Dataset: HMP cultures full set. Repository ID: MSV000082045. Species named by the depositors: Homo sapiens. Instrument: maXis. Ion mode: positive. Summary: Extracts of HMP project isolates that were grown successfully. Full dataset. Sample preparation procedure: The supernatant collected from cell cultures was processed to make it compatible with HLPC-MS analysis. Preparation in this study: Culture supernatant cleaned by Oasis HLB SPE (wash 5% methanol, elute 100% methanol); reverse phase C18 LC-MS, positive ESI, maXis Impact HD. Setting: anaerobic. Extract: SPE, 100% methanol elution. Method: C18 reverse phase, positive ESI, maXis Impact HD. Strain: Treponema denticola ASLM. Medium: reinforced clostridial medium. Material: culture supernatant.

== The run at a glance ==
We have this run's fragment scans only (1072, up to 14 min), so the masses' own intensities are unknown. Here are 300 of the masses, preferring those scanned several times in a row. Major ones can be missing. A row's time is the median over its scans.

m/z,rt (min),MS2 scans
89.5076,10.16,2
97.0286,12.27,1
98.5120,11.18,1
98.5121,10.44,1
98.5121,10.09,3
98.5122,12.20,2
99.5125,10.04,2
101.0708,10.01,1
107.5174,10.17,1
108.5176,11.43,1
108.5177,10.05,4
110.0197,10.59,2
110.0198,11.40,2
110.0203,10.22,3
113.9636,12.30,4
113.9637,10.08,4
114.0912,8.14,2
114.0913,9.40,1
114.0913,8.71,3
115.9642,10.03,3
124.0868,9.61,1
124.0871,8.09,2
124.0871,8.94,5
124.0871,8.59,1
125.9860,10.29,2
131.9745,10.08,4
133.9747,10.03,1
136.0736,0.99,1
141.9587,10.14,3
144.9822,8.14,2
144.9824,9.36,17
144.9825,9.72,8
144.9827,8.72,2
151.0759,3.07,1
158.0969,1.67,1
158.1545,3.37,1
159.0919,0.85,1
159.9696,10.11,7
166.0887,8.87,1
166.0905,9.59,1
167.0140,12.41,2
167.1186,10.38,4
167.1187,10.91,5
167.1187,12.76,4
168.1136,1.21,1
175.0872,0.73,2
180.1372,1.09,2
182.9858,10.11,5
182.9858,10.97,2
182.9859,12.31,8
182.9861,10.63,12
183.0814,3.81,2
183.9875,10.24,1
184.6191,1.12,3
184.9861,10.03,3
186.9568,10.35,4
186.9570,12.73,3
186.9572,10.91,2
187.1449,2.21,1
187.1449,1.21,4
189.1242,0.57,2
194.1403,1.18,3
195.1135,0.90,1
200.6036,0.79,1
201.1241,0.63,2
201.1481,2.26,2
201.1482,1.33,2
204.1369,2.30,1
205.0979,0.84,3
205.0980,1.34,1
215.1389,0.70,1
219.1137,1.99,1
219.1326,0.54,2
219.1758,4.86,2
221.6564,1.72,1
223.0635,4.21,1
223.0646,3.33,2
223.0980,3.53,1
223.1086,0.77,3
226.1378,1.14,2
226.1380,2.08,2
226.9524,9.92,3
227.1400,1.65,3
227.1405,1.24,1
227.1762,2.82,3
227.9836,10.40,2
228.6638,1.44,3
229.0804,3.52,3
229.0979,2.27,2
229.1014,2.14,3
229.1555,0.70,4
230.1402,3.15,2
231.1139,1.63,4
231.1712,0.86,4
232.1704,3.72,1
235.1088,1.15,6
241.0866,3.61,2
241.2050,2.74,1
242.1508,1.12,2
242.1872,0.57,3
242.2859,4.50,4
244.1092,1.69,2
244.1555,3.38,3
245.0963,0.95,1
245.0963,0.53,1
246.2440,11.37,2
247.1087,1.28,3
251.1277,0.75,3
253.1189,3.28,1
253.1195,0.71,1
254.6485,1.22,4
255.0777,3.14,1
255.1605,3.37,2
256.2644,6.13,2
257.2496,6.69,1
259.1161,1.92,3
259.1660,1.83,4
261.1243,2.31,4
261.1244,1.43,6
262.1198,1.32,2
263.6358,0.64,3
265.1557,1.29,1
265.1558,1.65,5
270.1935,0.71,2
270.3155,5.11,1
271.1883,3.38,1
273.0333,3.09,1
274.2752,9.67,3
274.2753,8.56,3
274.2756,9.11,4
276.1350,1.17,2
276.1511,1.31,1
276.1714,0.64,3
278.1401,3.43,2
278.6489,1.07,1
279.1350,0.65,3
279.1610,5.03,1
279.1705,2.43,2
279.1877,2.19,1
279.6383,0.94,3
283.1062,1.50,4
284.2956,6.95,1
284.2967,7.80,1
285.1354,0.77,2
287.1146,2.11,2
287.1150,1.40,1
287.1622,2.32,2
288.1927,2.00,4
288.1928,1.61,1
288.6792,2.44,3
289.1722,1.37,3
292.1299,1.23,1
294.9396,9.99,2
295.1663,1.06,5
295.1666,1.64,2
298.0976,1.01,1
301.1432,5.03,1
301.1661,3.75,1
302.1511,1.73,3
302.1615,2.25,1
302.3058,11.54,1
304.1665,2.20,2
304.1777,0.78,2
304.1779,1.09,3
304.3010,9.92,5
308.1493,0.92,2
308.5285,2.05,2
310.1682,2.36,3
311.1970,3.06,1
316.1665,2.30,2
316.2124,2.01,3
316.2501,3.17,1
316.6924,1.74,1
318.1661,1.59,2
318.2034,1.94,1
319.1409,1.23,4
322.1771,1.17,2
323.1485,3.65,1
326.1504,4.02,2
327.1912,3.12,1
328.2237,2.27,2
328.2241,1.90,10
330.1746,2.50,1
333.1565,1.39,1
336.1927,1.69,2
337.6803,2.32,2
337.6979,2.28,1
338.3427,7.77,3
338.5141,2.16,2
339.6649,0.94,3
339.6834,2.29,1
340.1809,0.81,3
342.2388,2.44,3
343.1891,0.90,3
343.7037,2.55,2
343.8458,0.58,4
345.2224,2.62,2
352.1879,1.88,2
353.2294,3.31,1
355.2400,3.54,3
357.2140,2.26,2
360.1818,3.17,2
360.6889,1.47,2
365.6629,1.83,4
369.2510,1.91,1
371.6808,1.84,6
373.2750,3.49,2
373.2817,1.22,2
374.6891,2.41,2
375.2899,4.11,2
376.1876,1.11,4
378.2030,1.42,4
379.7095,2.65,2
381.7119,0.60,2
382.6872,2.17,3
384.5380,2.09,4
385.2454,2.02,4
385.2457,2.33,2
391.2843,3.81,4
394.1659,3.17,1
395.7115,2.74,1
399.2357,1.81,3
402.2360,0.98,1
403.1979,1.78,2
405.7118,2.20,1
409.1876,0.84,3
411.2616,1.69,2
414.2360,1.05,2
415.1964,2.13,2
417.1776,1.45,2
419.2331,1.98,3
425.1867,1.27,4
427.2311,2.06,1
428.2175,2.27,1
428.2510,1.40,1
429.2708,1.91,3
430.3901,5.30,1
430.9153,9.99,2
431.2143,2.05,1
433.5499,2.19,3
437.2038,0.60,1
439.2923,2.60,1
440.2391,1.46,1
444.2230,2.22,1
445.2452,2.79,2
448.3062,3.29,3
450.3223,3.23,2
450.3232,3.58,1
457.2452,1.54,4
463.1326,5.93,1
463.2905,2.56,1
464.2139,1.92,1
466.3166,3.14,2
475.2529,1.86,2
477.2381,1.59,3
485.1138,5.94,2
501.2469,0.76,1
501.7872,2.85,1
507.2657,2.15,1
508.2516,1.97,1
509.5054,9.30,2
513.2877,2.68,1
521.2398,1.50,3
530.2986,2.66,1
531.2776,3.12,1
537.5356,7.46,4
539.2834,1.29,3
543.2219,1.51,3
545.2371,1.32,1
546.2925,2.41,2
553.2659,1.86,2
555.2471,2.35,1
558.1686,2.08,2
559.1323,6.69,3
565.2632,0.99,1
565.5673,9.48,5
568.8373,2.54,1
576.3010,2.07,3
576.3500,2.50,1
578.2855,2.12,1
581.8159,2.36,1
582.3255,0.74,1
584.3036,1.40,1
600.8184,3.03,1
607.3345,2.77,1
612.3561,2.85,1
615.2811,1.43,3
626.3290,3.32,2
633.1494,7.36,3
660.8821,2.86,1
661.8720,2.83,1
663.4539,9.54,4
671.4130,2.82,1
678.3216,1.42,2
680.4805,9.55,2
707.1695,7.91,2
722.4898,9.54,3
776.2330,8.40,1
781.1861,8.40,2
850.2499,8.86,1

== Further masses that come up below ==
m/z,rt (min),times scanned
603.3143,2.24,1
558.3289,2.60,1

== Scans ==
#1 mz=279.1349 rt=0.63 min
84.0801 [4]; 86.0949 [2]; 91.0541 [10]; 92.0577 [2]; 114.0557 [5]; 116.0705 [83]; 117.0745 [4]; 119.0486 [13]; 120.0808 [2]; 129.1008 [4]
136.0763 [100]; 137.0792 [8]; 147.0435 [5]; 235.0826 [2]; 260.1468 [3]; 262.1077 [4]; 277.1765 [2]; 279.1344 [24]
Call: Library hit: tyrosyl-proline; C14H18N2O4; [M+H]+; NC(Cc1ccc(O)cc1)C(=O)N1CCCC1C(=O)O. Class: Organic acids and derivatives / Carboxylic acids and derivatives.
Peak formulas, by exact mass:
84.0801 C5H10N+
91.0541 C7H7+ benzyl/tropylium
114.0557 C5H8NO2+ from *N1CCCC1C(=O)O
116.0705 C5H10NO2+ from *N1CCCC1C(=O)O
119.0486 C8H7O+
120.0808 C8H10N+ phenylalanine immonium
136.0763 C8H10NO+ tyrosine immonium
147.0435 C9H7O2+
262.1077 C14H16NO4+ (NH3 lost)
279.1344 C14H19N2O4+ precursor

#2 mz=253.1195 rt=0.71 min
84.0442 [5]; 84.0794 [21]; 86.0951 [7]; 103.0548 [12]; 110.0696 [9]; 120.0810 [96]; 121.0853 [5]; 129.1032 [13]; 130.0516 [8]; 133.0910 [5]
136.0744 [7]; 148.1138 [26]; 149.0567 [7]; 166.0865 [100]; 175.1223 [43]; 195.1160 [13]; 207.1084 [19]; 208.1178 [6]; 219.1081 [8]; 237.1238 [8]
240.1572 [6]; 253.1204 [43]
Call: [M+H]+ of C12H16N2O4; a weak lead is Ser-phe, NC(CO)C(=O)NC(Cc1ccccc1)C(=O)O or something close to it. Confidence 0.59.
Chance of each structure for C12H16N2O4 [M+H]+:
Ser-phe, NC(CO)C(=O)NC(Cc1ccccc1)C(=O)O: 0.32
none of these: 0.68
Peak formulas, by exact mass:
84.0442 C4H6NO+
103.0548 C8H7+
120.0810 C8H10N+
129.1032 C6H13N2O+
136.0744 C8H10NO+
149.0567 C4H9N2O4+
166.0865 C9H12NO2+ (C3H5NO2 lost)
175.1223 C11H15N2+ (CH2O4 lost)
253.1204 C12H17N2O4+ precursor

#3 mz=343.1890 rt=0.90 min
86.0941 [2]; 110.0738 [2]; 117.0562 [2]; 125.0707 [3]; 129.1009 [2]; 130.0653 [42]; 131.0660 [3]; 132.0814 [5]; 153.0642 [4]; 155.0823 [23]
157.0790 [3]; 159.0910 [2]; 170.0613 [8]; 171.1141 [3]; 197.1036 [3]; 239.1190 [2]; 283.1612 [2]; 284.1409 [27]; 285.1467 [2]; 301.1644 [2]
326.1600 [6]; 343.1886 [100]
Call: [M+H]+ of C17H22N6O2; a weak lead is NC(N)=NCCCC1NC(=O)C(Cc2c[nH]c3ccccc23)NC1=O or something close to it. Confidence 0.53. Likely class: Indoles and derivatives.
Peak formulas, by exact mass:
125.0707 C6H9N2O+
130.0653 C9H8N+
132.0814 C9H10N+
155.0823 C7H11N2O2+
159.0910 C10H11N2+
170.0613 C11H8NO+
197.1036 C8H13N4O2+
239.1190 C15H15N2O+
284.1409 C16H18N3O2+ (CH5N3 lost)
326.1600 C17H20N5O2+ (NH3 lost)
343.1886 C17H23N6O2+ precursor

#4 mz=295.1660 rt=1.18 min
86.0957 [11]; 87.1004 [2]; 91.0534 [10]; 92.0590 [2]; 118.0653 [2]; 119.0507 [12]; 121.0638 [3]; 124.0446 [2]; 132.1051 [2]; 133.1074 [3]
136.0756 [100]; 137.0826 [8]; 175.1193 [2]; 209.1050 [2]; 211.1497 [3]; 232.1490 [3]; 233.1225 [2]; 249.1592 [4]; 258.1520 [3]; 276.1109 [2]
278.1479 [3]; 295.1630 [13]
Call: H-Tyr-Leu-OH, CC(C)CC(NC(=O)C(N)Cc1ccc(O)cc1)C(=O)O or a close isomer (C15H22N2O4, [M+H]+). Confidence 0.91. Likely class: Carboxylic acids and derivatives.
Chance of each structure for C15H22N2O4 [M+H]+:
H-Tyr-Leu-OH, CC(C)CC(NC(=O)C(N)Cc1ccc(O)cc1)C(=O)O: 0.39
H-Tyr-Ile-OH, CCC(C)C(NC(=O)C(N)Cc1ccc(O)cc1)C(=O)O: 0.09
none of these: 0.52
Peak formulas, by exact mass:
86.0957 C5H12N+
91.0534 C7H7+
136.0756 C8H10NO+
249.1592 C14H21N2O2+ (CH2O2 lost)
295.1630 C15H23N2O4+ precursor

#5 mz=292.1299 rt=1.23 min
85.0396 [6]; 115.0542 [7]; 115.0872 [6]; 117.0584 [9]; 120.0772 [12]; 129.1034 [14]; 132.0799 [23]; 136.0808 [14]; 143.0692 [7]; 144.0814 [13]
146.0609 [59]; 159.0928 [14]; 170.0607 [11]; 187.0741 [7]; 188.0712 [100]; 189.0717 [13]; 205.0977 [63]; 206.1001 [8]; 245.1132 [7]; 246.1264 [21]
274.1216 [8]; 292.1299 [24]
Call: Likely NC(CO)C(=O)NC(Cc1c[nH]c2ccccc12)C(=O)O or a close isomer (C14H17N3O4, [M+H]+). Confidence 0.72. Likely class: Carboxylic acids and derivatives.
Peak formulas, by exact mass:
85.0396 C3H5N2O+
115.0542 C9H7+
115.0872 C5H11N2O+
120.0772 C3H10N3O2+
129.1034 C6H13N2O+
132.0799 C9H10N+
144.0814 C10H10N+
146.0609 C9H8NO+
159.0928 C10H11N2+
170.0607 C11H8NO+
188.0712 C11H10NO2+
205.0977 C11H13N2O2+ (C3H5NO2 lost)
292.1299 C14H18N3O4+ precursor

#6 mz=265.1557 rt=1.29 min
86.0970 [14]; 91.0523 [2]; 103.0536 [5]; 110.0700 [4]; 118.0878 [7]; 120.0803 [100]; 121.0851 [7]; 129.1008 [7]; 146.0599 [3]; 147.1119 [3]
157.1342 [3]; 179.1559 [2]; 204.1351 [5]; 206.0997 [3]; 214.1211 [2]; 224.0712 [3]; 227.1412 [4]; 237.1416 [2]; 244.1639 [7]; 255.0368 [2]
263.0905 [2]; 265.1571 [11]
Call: Likely Phenylalanylvaline, CC(C)C(NC(=O)C(N)Cc1ccccc1)C(=O)O or a close isomer (C14H20N2O3, [M+H]+). Confidence 0.88. Likely class: Carboxylic acids and derivatives.
Peak formulas, by exact mass:
86.0970 C5H12N+
103.0536 C8H7+
120.0803 C8H10N+
265.1571 C14H21N2O3+ precursor

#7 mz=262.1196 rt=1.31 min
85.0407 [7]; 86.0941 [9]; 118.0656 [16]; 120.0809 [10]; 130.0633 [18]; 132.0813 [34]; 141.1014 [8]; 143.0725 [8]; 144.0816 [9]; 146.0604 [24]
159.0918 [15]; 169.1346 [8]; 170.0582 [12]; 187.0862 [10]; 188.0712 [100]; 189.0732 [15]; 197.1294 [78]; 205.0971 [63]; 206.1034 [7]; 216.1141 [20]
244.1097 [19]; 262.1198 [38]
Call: [M+H]+ of C13H15N3O3; a weak lead is Glycyl-tryptophan, NCC(=O)NC(Cc1c[nH]c2ccccc12)C(=O)O or something close to it. Confidence 0.64. Likely class: Carboxylic acids and derivatives.
Peak formulas, by exact mass:
85.0407 C3H5N2O+
118.0656 C8H8N+
120.0809 C8H10N+
132.0813 C9H10N+
141.1014 C7H13N2O+
144.0816 C10H10N+
146.0604 C9H8NO+
159.0918 C10H11N2+
187.0862 C11H11N2O+ (C2H5NO2 lost)
188.0712 C11H10NO2+ (C2H6N2O lost)
205.0971 C11H13N2O2+ (C2H3NO lost)
216.1141 C12H14N3O+ (CH2O2 lost)
244.1097 C13H14N3O2+ (H2O lost)
262.1198 C13H16N3O3+ precursor

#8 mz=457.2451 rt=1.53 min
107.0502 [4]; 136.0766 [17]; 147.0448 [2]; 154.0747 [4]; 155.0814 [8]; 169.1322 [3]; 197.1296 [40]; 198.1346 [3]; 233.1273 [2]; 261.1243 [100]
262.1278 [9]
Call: [M+H]+ of C24H32N4O5; a weak lead is Mabetailiamide, CC(C)C1NC(=O)C2CCCN2C(=O)C(Cc2ccc(O)cc2)NC(=O)C2CCCN2C1=O or something close to it. Confidence 0.60. Likely class: Carboxylic acids and derivatives.
Peak formulas, by exact mass:
107.0502 C7H7O+
136.0766 C8H10NO+
155.0814 C7H11N2O2+
197.1296 C10H17N2O2+
261.1243 C14H17N2O3+

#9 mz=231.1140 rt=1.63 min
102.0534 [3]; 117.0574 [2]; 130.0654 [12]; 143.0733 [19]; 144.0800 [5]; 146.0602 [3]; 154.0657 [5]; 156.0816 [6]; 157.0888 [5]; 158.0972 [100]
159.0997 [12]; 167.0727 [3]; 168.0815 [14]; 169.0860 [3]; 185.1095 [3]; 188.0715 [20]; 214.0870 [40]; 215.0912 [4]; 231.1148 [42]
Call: Putatively Tetrahydroharman-3-carboxylic acid (C13H14N2O2, [M+H]+): CC1NC(C(=O)O)Cc2c1[nH]c1ccccc21. Belongs to Harmala alkaloids.
Peak formulas, by exact mass:
130.0654 C9H8N+ indolylmethyl (quinolinium)
143.0733 C10H9N+•
144.0800 C10H10N+ (C3H5NO2 lost)
146.0602 C9H8NO+ (C4H7NO lost)
154.0657 C11H8N+ (C2H7NO2 lost)
156.0816 C11H10N+ (C2H5NO2 lost)
158.0972 C11H12N+ (C2H3NO2 lost)
168.0815 C12H10N+ (CH5NO2 lost)
188.0715 C11H10NO2+ (C2H5N lost)
214.0870 C13H12NO2+ (NH3 lost)
231.1148 C13H15N2O2+ precursor

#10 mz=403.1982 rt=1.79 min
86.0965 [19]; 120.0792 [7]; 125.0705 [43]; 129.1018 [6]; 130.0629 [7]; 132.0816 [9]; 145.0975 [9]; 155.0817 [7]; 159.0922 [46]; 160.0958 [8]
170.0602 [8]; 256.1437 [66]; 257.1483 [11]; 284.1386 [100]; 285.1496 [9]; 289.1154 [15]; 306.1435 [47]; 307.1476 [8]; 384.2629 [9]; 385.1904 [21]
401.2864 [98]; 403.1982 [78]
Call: [M+H]+ of C20H26N4O5; a weak lead is CC(O)C(NC(=O)C(Cc1c[nH]c2ccccc12)NC(=O)C1CCCN1)C(=O)O or something close to it. Confidence 0.63. Likely class: Carboxylic acids and derivatives.
Peak formulas, by exact mass:
86.0965 C5H12N+
125.0705 C6H9N2O+
129.1018 C6H13N2O+
132.0816 C9H10N+
145.0975 C6H13N2O2+
155.0817 C7H11N2O2+
159.0922 C10H11N2+
170.0602 C11H8NO+
256.1437 C15H18N3O+
284.1386 C16H18N3O2+
285.1496 C18H21O3+
306.1435 C15H20N3O4+ (C5H7NO lost)
403.1982 C20H27N4O5+ precursor

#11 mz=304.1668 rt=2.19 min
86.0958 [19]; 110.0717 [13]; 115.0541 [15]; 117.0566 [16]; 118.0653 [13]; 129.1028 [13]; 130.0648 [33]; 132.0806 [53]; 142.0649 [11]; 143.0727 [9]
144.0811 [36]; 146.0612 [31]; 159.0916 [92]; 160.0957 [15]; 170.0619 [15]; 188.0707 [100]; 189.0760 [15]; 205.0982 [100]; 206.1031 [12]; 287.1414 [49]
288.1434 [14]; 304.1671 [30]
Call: [M+H]+ of C16H21N3O3; a weak lead is tryptophylvaline, CC(C)C(NC(=O)C(N)Cc1c[nH]c2ccccc12)C(=O)O or something close to it. Confidence 0.56. Likely class: Carboxylic acids and derivatives.
Peak formulas, by exact mass:
86.0958 C5H12N+
110.0717 C5H8N3+
115.0541 C9H7+
117.0566 C8H7N+•
118.0653 C8H8N+
129.1028 C6H13N2O+
130.0648 C9H8N+
132.0806 C9H10N+
142.0649 C10H8N+
144.0811 C10H10N+
146.0612 C9H8NO+
159.0916 C10H11N2+
188.0707 C11H10NO2+
205.0982 C11H13N2O2+ (C5H9NO lost)
304.1671 C16H22N3O3+ precursor

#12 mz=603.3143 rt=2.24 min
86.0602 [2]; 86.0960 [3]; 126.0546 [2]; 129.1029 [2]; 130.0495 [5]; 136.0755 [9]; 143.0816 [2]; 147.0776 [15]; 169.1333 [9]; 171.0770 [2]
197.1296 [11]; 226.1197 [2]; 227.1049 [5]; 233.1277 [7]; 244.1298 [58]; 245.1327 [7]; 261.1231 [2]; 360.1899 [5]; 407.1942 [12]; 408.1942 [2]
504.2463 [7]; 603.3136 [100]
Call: Likely CC(C)C(N)C(=O)N1CCCC1C(=O)NC(Cc1ccc(O)cc1)C(=O)N1CCCC1C(=O)NC(CCC(N)=O)C(=O)O or a close isomer (C29H42N6O8, [M+H]+). Confidence 0.76. Likely class: Polypeptides.
Peak formulas, by exact mass:
86.0960 C5H12N+
130.0495 C5H8NO3+
136.0755 C8H10NO+
147.0776 C5H11N2O3+
169.1333 C9H17N2O+
197.1296 C10H17N2O2+
233.1277 C13H17N2O2+
244.1298 C10H18N3O4+
504.2463 C24H34N5O7+ (C5H9NO lost)
603.3136 C29H43N6O8+ precursor

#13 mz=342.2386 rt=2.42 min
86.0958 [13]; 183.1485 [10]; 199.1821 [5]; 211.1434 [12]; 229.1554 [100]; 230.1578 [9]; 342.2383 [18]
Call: Neutral formula C17H31N3O4 ([M+H]+); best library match diprotin A, SMILES CCC(C)C(N)C(=O)N1CCCC1C(=O)NC(C(=O)O)C(C)CC. Regioisomers cannot be ruled out by MS2. Belongs to Organic acids and derivatives > Carboxylic acids and derivatives.
Peak formulas, by exact mass:
86.0958 C5H12N+
183.1485 C10H19N2O+
211.1434 C11H19N2O2+
229.1554 C11H21N2O3+
342.2383 C17H32N3O4+ precursor

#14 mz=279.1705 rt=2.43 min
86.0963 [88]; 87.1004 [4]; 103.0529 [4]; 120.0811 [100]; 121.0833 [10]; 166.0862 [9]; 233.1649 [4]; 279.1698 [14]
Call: C15H22N2O3, seen as [M+H]+. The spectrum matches H-Leu-Phe-OH, O=C(NC(Cc1ccccc1)C(=O)O)C(N)CC(C)C (MSI level 2). Ambiguous: H-Phe-Leu-OH (CC(C)CC(NC(=O)C(N)Cc1ccccc1)C(=O)O) fits too. Belongs to Carboxylic acids and derivatives.
Peak formulas, by exact mass:
86.0963 C5H12N+
120.0811 C8H10N+
166.0862 C9H12NO2+
279.1698 C15H23N2O3+ precursor

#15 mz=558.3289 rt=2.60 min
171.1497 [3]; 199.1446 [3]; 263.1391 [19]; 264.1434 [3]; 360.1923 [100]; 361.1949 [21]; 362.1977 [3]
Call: Likely CC(C)C(N)C(=O)NC(C(=O)N1CCCC1C(=O)N1CCCC1C(=O)NC(Cc1ccccc1)C(=O)O)C(C)C or a close isomer (C29H43N5O6, [M+H]+). Confidence 0.78. Likely class: Polypeptides.
Peak formulas, by exact mass:
263.1391 C14H19N2O3+
360.1923 C19H26N3O4+

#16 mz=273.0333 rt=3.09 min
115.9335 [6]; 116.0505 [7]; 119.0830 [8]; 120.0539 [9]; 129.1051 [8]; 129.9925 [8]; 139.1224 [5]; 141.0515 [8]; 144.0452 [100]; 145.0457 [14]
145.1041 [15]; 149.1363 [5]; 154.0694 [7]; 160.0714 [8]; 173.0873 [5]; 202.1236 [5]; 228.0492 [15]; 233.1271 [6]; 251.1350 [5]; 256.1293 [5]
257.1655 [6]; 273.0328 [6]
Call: [M+H]+ of C13H8N2O3S, probably Indolokine A5, O=C(O)c1csc(C(=O)c2c[nH]c3ccccc23)n1. Confidence 0.71. Likely class: Indoles and derivatives.
Chance of each structure for C13H8N2O3S [M+H]+:
Indolokine A5, O=C(O)c1csc(C(=O)c2c[nH]c3ccccc23)n1: 0.71
none of these: 0.29
Peak formulas, by exact mass:
116.0505 C8H6N+ from *c1c[nH]c2ccccc12
144.0452 C9H6NO+ from *C(=O)c1c[nH]c2ccccc12
273.0328 C13H9N2O3S+ precursor

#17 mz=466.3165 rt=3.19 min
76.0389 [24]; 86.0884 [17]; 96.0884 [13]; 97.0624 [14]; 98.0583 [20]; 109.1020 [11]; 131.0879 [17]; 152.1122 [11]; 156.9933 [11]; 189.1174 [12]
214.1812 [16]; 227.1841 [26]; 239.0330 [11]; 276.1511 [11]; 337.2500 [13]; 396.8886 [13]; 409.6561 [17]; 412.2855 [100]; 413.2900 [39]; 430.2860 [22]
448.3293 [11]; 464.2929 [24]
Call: [M+H]+ of C26H43NO6; a weak lead is glycocholic acid, CC(CCC(=O)NCC(=O)O)C1CCC2C3C(O)CC4CC(O)CCC4(C)C3CC(O)C12C or something close to it.

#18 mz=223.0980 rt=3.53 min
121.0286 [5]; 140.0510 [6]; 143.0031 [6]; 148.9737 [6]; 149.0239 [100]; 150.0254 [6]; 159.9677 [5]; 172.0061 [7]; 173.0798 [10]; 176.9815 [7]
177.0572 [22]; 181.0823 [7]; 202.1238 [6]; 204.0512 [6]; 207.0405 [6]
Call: [M+H]+ of C12H14O4, probably Diethyl phthalate, CCOC(=O)c1ccccc1C(=O)OCC. A better scan would help confirm this. Confidence 0.77.
Chance of each structure for C12H14O4 [M+H]+:
Diethyl phthalate, CCOC(=O)c1ccccc1C(=O)OCC: 0.77
none of these: 0.23
Peak formulas, by exact mass:
121.0286 C7H5O2+
149.0239 C8H5O3+ (C4H10O lost)
173.0798 C8H13O4+ (C4H2 lost)

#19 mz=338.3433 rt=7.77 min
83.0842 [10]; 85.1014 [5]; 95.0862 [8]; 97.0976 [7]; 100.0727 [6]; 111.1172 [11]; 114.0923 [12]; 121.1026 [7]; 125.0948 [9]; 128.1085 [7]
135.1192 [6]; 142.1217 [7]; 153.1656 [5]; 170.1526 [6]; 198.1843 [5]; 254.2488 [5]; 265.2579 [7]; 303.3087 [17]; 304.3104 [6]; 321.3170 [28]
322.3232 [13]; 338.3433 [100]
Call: Probably FA 22:1 amide, C22H43NO, as [M+H]+.

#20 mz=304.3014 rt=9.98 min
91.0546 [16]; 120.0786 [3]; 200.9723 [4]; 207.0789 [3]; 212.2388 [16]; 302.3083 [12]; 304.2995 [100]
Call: Benzododecinium, CCCCCCCCCCCC[N+](C)(C)Cc1ccccc1 or a close isomer (C21H38N, [M]+). Confidence 0.94.
Peak formulas, by exact mass:
91.0546 C7H7+
212.2388 C14H30N+ (C7H8 lost)
304.2995 C21H38N+ precursor

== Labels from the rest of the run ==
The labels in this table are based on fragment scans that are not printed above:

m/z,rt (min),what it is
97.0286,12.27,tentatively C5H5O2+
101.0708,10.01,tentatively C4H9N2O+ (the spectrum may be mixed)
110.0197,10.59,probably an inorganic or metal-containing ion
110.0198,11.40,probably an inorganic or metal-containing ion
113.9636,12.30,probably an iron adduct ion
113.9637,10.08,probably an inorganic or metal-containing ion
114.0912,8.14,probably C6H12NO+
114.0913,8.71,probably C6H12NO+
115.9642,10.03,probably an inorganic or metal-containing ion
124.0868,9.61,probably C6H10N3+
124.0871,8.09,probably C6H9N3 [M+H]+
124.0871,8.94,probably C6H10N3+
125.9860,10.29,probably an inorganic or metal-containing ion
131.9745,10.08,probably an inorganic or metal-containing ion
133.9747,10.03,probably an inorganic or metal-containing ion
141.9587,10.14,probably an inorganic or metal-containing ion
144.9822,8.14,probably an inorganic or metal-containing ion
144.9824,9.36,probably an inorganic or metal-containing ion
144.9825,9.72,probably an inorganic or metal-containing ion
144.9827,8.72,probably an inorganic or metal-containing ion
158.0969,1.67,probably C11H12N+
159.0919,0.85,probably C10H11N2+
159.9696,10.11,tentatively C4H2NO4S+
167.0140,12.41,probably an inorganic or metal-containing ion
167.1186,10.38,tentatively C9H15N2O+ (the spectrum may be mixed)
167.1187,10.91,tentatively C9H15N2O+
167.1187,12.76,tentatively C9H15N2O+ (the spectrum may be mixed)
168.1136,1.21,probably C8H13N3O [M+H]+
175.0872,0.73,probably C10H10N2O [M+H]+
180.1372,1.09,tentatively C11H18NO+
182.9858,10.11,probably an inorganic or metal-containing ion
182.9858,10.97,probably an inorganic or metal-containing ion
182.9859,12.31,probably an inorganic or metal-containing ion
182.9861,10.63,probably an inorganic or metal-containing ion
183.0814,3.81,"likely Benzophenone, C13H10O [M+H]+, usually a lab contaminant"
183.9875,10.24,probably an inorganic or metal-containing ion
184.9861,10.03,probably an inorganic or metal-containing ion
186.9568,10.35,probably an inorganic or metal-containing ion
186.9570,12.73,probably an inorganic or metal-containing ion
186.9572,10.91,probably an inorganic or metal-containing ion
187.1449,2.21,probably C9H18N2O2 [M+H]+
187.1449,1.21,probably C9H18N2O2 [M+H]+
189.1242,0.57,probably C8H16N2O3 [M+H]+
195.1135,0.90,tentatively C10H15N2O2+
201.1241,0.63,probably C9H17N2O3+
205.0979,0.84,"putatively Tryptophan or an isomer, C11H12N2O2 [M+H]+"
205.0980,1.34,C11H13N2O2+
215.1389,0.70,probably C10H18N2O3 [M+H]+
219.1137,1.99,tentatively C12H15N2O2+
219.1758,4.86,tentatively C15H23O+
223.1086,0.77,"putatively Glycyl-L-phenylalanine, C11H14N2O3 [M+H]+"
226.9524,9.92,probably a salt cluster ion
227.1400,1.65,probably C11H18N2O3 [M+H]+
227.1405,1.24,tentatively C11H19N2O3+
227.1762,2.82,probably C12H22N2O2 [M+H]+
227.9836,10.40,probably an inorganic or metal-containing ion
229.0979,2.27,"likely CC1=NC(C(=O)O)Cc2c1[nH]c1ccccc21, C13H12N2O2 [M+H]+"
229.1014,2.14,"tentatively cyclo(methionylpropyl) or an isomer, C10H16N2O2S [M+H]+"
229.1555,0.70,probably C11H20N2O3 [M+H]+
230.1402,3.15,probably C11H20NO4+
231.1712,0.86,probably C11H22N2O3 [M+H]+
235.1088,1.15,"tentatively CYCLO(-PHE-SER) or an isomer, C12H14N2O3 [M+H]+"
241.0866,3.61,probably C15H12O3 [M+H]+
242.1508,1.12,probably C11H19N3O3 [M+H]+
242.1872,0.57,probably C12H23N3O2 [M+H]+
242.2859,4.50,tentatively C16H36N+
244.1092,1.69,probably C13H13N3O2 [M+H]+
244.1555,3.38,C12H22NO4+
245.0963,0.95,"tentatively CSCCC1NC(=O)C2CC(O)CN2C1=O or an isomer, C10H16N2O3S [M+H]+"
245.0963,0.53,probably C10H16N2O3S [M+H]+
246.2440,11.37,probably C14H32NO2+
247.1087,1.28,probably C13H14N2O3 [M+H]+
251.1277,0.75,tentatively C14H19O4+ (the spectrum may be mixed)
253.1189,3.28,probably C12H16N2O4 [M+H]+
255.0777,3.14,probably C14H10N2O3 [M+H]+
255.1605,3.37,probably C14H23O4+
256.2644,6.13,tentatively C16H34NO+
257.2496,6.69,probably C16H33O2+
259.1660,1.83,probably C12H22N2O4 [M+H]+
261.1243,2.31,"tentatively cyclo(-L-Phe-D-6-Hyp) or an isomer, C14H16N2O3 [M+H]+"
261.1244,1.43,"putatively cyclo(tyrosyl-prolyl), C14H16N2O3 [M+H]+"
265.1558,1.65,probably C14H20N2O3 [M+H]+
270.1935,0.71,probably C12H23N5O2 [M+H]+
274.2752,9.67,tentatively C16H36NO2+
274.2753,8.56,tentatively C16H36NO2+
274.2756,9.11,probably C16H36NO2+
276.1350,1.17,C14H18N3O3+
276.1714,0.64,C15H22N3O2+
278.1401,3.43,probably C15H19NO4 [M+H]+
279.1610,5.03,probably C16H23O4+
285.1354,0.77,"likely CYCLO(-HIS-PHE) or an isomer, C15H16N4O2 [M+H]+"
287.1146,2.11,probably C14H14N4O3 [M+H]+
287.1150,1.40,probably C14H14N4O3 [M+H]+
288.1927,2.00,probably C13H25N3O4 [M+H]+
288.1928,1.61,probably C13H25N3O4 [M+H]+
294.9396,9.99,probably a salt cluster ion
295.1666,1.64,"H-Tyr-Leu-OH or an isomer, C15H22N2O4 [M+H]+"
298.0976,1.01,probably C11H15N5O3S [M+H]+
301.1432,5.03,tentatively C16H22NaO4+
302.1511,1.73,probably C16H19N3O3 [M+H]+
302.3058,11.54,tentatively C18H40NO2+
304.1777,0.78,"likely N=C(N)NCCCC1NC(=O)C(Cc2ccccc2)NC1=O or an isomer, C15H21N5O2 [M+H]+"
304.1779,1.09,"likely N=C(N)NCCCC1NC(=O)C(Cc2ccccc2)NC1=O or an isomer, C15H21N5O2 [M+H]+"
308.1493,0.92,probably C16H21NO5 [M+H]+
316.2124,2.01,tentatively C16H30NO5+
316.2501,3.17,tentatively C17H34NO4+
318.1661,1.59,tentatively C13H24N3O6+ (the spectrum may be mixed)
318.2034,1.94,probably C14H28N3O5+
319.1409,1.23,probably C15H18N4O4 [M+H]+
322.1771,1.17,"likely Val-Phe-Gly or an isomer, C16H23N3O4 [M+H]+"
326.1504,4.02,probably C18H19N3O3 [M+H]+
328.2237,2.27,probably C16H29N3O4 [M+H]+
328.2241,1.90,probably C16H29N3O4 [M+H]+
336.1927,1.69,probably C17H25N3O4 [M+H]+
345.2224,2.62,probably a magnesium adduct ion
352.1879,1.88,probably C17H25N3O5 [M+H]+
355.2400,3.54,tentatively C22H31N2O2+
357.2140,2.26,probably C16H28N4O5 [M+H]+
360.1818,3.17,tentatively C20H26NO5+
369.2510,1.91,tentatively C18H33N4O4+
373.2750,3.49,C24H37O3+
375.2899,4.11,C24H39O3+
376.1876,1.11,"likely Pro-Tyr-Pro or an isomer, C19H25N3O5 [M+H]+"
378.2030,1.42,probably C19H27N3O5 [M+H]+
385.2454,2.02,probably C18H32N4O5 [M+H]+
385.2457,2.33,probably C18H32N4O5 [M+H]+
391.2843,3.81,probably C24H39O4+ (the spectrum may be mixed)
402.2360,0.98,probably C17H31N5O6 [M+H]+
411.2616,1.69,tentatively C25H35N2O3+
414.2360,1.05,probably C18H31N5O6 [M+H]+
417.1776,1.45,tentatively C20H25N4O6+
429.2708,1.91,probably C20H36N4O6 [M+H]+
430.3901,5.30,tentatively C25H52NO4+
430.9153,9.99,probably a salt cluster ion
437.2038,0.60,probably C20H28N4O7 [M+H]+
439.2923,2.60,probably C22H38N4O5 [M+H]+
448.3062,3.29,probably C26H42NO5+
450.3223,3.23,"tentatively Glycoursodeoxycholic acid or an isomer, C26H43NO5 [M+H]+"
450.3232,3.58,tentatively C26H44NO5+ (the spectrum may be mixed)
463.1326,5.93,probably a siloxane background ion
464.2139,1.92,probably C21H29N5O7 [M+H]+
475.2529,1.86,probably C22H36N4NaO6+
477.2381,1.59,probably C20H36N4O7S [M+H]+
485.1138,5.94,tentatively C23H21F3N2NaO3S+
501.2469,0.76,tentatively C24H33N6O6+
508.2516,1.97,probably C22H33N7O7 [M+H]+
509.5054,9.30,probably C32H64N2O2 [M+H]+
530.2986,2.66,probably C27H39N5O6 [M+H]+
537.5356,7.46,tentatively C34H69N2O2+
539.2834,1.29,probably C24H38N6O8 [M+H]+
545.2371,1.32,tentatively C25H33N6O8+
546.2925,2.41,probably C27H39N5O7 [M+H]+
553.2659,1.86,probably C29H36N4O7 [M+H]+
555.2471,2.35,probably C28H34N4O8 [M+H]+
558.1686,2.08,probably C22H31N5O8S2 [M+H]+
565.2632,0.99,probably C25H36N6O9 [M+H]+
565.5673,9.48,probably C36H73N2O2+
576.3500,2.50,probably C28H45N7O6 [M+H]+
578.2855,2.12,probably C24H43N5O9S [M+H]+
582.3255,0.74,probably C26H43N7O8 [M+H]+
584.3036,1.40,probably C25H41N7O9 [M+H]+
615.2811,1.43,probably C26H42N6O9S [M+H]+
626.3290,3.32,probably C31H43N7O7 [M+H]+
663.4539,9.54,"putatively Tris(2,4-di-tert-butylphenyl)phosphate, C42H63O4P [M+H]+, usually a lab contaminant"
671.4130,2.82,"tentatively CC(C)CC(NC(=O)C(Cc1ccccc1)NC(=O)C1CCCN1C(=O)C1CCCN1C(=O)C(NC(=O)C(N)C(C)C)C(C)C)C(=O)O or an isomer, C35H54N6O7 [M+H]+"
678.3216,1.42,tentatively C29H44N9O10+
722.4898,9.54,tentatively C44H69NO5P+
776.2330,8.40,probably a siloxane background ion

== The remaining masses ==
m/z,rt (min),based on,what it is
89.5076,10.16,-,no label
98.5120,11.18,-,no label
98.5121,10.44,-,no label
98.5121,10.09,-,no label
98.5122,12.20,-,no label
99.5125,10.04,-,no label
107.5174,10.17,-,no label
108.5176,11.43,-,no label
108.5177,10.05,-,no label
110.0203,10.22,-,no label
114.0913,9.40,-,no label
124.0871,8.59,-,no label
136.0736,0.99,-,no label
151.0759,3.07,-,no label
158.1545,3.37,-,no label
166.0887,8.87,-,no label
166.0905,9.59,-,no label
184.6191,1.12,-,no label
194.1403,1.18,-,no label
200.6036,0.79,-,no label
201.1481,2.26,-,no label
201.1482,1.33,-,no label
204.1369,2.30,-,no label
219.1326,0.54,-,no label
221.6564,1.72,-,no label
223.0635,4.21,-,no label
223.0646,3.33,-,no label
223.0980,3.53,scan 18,"likely Diethyl phthalate, C12H14O4 [M+H]+, usually a lab contaminant"
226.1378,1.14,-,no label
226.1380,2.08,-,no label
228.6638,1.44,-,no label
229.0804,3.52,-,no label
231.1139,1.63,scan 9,"putatively Tetrahydroharman-3-carboxylic acid, C13H14N2O2 [M+H]+"
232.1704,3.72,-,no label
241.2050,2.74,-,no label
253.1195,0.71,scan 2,"tentatively Ser-phe or an isomer, C12H16N2O4 [M+H]+"
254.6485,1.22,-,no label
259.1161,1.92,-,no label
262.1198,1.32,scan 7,"tentatively Glycyl-tryptophan or an isomer, C13H15N3O3 [M+H]+"
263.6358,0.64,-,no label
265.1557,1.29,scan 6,"likely Phenylalanylvaline or an isomer, C14H20N2O3 [M+H]+"
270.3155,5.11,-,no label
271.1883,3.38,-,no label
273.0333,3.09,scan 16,"likely Indolokine A5, C13H8N2O3S [M+H]+"
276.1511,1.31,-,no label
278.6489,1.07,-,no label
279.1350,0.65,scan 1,"putatively tyrosyl-proline, C14H18N2O4 [M+H]+"
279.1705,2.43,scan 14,"putatively H-Leu-Phe-OH or an isomer, C15H22N2O3 [M+H]+"
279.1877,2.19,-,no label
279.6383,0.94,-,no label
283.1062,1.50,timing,probably [M+Na]+ of the molecule that gives 261.1244 (putatively cyclo(tyrosyl-prolyl))
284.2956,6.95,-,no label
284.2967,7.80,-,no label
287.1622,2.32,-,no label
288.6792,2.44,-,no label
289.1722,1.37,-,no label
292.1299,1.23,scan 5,"likely NC(CO)C(=O)NC(Cc1c[nH]c2ccccc12)C(=O)O or an isomer, C14H17N3O4 [M+H]+"
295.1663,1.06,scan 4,"H-Tyr-Leu-OH or an isomer, C15H22N2O4 [M+H]+"
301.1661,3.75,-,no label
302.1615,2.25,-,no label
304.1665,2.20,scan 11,"tentatively tryptophylvaline or an isomer, C16H21N3O3 [M+H]+"
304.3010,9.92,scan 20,"Benzododecinium or an isomer, C21H38N [M]+, usually a lab contaminant"
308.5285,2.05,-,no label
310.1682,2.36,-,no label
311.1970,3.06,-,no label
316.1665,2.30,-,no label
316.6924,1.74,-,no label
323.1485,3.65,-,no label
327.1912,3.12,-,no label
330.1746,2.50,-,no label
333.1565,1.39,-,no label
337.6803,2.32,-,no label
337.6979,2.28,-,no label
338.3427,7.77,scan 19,"likely FA 22:1 amide, C22H43NO [M+H]+, usually a lab contaminant"
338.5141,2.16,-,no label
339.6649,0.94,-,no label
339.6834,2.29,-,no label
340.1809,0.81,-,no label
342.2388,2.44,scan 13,"putatively diprotin A or an isomer, C17H31N3O4 [M+H]+"
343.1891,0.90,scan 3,"tentatively NC(N)=NCCCC1NC(=O)C(Cc2c[nH]c3ccccc23)NC1=O or an isomer, C17H22N6O2 [M+H]+"
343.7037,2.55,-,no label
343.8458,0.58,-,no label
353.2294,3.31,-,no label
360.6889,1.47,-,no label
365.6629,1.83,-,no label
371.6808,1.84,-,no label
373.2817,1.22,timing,probably [2M+H]+ of the molecule that gives 187.1449 (C9H18N2O2)
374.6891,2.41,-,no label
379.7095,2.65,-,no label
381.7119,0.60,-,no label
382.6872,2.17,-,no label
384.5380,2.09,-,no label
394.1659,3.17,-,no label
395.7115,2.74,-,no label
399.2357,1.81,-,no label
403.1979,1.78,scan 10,"tentatively CC(O)C(NC(=O)C(Cc1c[nH]c2ccccc12)NC(=O)C1CCCN1)C(=O)O or an isomer, C20H26N4O5 [M+H]+"
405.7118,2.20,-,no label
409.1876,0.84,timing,probably [2M+H]+ of the molecule that gives 205.0979 (putatively Tryptophan or an isomer)
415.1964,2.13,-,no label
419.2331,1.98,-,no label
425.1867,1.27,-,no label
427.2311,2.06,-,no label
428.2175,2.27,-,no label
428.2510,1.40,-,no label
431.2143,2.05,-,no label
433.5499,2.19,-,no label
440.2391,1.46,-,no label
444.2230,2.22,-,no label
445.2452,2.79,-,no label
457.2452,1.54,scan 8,"tentatively Mabetailiamide or an isomer, C24H32N4O5 [M+H]+"
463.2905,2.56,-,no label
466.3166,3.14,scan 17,"tentatively glycocholic acid or an isomer, C26H43NO6 [M+H]+"
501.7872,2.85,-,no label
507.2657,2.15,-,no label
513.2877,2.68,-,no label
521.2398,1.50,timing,probably [2M+H]+ of the molecule that gives 261.1244 (putatively cyclo(tyrosyl-prolyl))
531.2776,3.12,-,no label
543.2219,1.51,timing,probably [2M+Na]+ of the molecule that gives 261.1244 (putatively cyclo(tyrosyl-prolyl))
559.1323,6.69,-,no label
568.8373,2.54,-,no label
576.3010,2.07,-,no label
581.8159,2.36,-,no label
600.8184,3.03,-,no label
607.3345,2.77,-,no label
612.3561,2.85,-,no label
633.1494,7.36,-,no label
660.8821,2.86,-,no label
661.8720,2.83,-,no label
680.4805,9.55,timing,"probably [M+NH4]+ of the molecule that gives 663.4539 (putatively Tris(2,4-di-tert-butylphenyl)phosphate), usually a lab contaminant"
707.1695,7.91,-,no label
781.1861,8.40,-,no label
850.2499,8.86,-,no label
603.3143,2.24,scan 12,"likely CC(C)C(N)C(=O)N1CCCC1C(=O)NC(Cc1ccc(O)cc1)C(=O)N1CCCC1C(=O)NC(CCC(N)=O)C(=O)O or an isomer, C29H42N6O8 [M+H]+"
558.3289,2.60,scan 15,"likely CC(C)C(N)C(=O)NC(C(=O)N1CCCC1C(=O)N1CCCC1C(=O)NC(Cc1ccccc1)C(=O)O)C(C)C or an isomer, C29H43N5O6 [M+H]+"

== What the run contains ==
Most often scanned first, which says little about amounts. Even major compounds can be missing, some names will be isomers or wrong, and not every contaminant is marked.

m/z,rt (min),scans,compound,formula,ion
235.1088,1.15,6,tentatively CYCLO(-PHE-SER) or an isomer,C12H14N2O3,[M+H]+
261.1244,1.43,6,putatively cyclo(tyrosyl-prolyl),C14H16N2O3,[M+H]+
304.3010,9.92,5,"Benzododecinium or an isomer, usually a lab contaminant",C21H38N,[M]+
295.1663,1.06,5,H-Tyr-Leu-OH or an isomer,C15H22N2O4,[M+H]+
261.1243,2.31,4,tentatively cyclo(-L-Phe-D-6-Hyp) or an isomer,C14H16N2O3,[M+H]+
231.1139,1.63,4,putatively Tetrahydroharman-3-carboxylic acid,C13H14N2O2,[M+H]+
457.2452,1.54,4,tentatively Mabetailiamide or an isomer,C24H32N4O5,[M+H]+
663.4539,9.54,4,"putatively Tris(2,4-di-tert-butylphenyl)phosphate, usually a lab contaminant",C42H63O4P,[M+H]+
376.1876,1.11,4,likely Pro-Tyr-Pro or an isomer,C19H25N3O5,[M+H]+
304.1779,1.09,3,likely N=C(N)NCCCC1NC(=O)C(Cc2ccccc2)NC1=O or an isomer,C15H21N5O2,[M+H]+
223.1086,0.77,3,putatively Glycyl-L-phenylalanine,C11H14N2O3,[M+H]+
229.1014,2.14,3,tentatively cyclo(methionylpropyl) or an isomer,C10H16N2O2S,[M+H]+
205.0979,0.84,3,putatively Tryptophan or an isomer,C11H12N2O2,[M+H]+
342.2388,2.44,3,putatively diprotin A or an isomer,C17H31N3O4,[M+H]+
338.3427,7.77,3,"likely FA 22:1 amide, usually a lab contaminant",C22H43NO,[M+H]+
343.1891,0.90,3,tentatively NC(N)=NCCCC1NC(=O)C(Cc2c[nH]c3ccccc23)NC1=O or an isomer,C17H22N6O2,[M+H]+
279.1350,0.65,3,putatively tyrosyl-proline,C14H18N2O4,[M+H]+
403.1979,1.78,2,tentatively CC(O)C(NC(=O)C(Cc1c[nH]c2ccccc12)NC(=O)C1CCCN1)C(=O)O or an isomer,C20H26N4O5,[M+H]+
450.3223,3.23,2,tentatively Glycoursodeoxycholic acid or an isomer,C26H43NO5,[M+H]+
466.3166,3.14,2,tentatively glycocholic acid or an isomer,C26H43NO6,[M+H]+
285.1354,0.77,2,likely CYCLO(-HIS-PHE) or an isomer,C15H16N4O2,[M+H]+
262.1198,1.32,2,tentatively Glycyl-tryptophan or an isomer,C13H15N3O3,[M+H]+
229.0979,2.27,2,likely CC1=NC(C(=O)O)Cc2c1[nH]c1ccccc21,C13H12N2O2,[M+H]+
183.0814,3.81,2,"likely Benzophenone, usually a lab contaminant",C13H10O,[M+H]+
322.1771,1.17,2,likely Val-Phe-Gly or an isomer,C16H23N3O4,[M+H]+
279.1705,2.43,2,putatively H-Leu-Phe-OH or an isomer,C15H22N2O3,[M+H]+
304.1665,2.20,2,tentatively tryptophylvaline or an isomer,C16H21N3O3,[M+H]+
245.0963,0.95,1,tentatively CSCCC1NC(=O)C2CC(O)CN2C1=O or an isomer,C10H16N2O3S,[M+H]+
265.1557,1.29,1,likely Phenylalanylvaline or an isomer,C14H20N2O3,[M+H]+
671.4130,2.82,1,tentatively CC(C)CC(NC(=O)C(Cc1ccccc1)NC(=O)C1CCCN1C(=O)C1CCCN1C(=O)C(NC(=O)C(N)C(C)C)C(C)C)C(=O)O or an isomer,C35H54N6O7,[M+H]+
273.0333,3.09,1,likely Indolokine A5,C13H8N2O3S,[M+H]+
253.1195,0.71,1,tentatively Ser-phe or an isomer,C12H16N2O4,[M+H]+
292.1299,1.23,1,likely NC(CO)C(=O)NC(Cc1c[nH]c2ccccc12)C(=O)O or an isomer,C14H17N3O4,[M+H]+
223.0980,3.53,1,"likely Diethyl phthalate, usually a lab contaminant",C12H14O4,[M+H]+
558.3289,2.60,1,likely CC(C)C(N)C(=O)NC(C(=O)N1CCCC1C(=O)N1CCCC1C(=O)NC(Cc1ccccc1)C(=O)O)C(C)C or an isomer,C29H43N5O6,[M+H]+
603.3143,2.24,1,likely CC(C)C(N)C(=O)N1CCCC1C(=O)NC(Cc1ccc(O)cc1)C(=O)N1CCCC1C(=O)NC(CCC(N)=O)C(=O)O or an isomer,C29H42N6O8,[M+H]+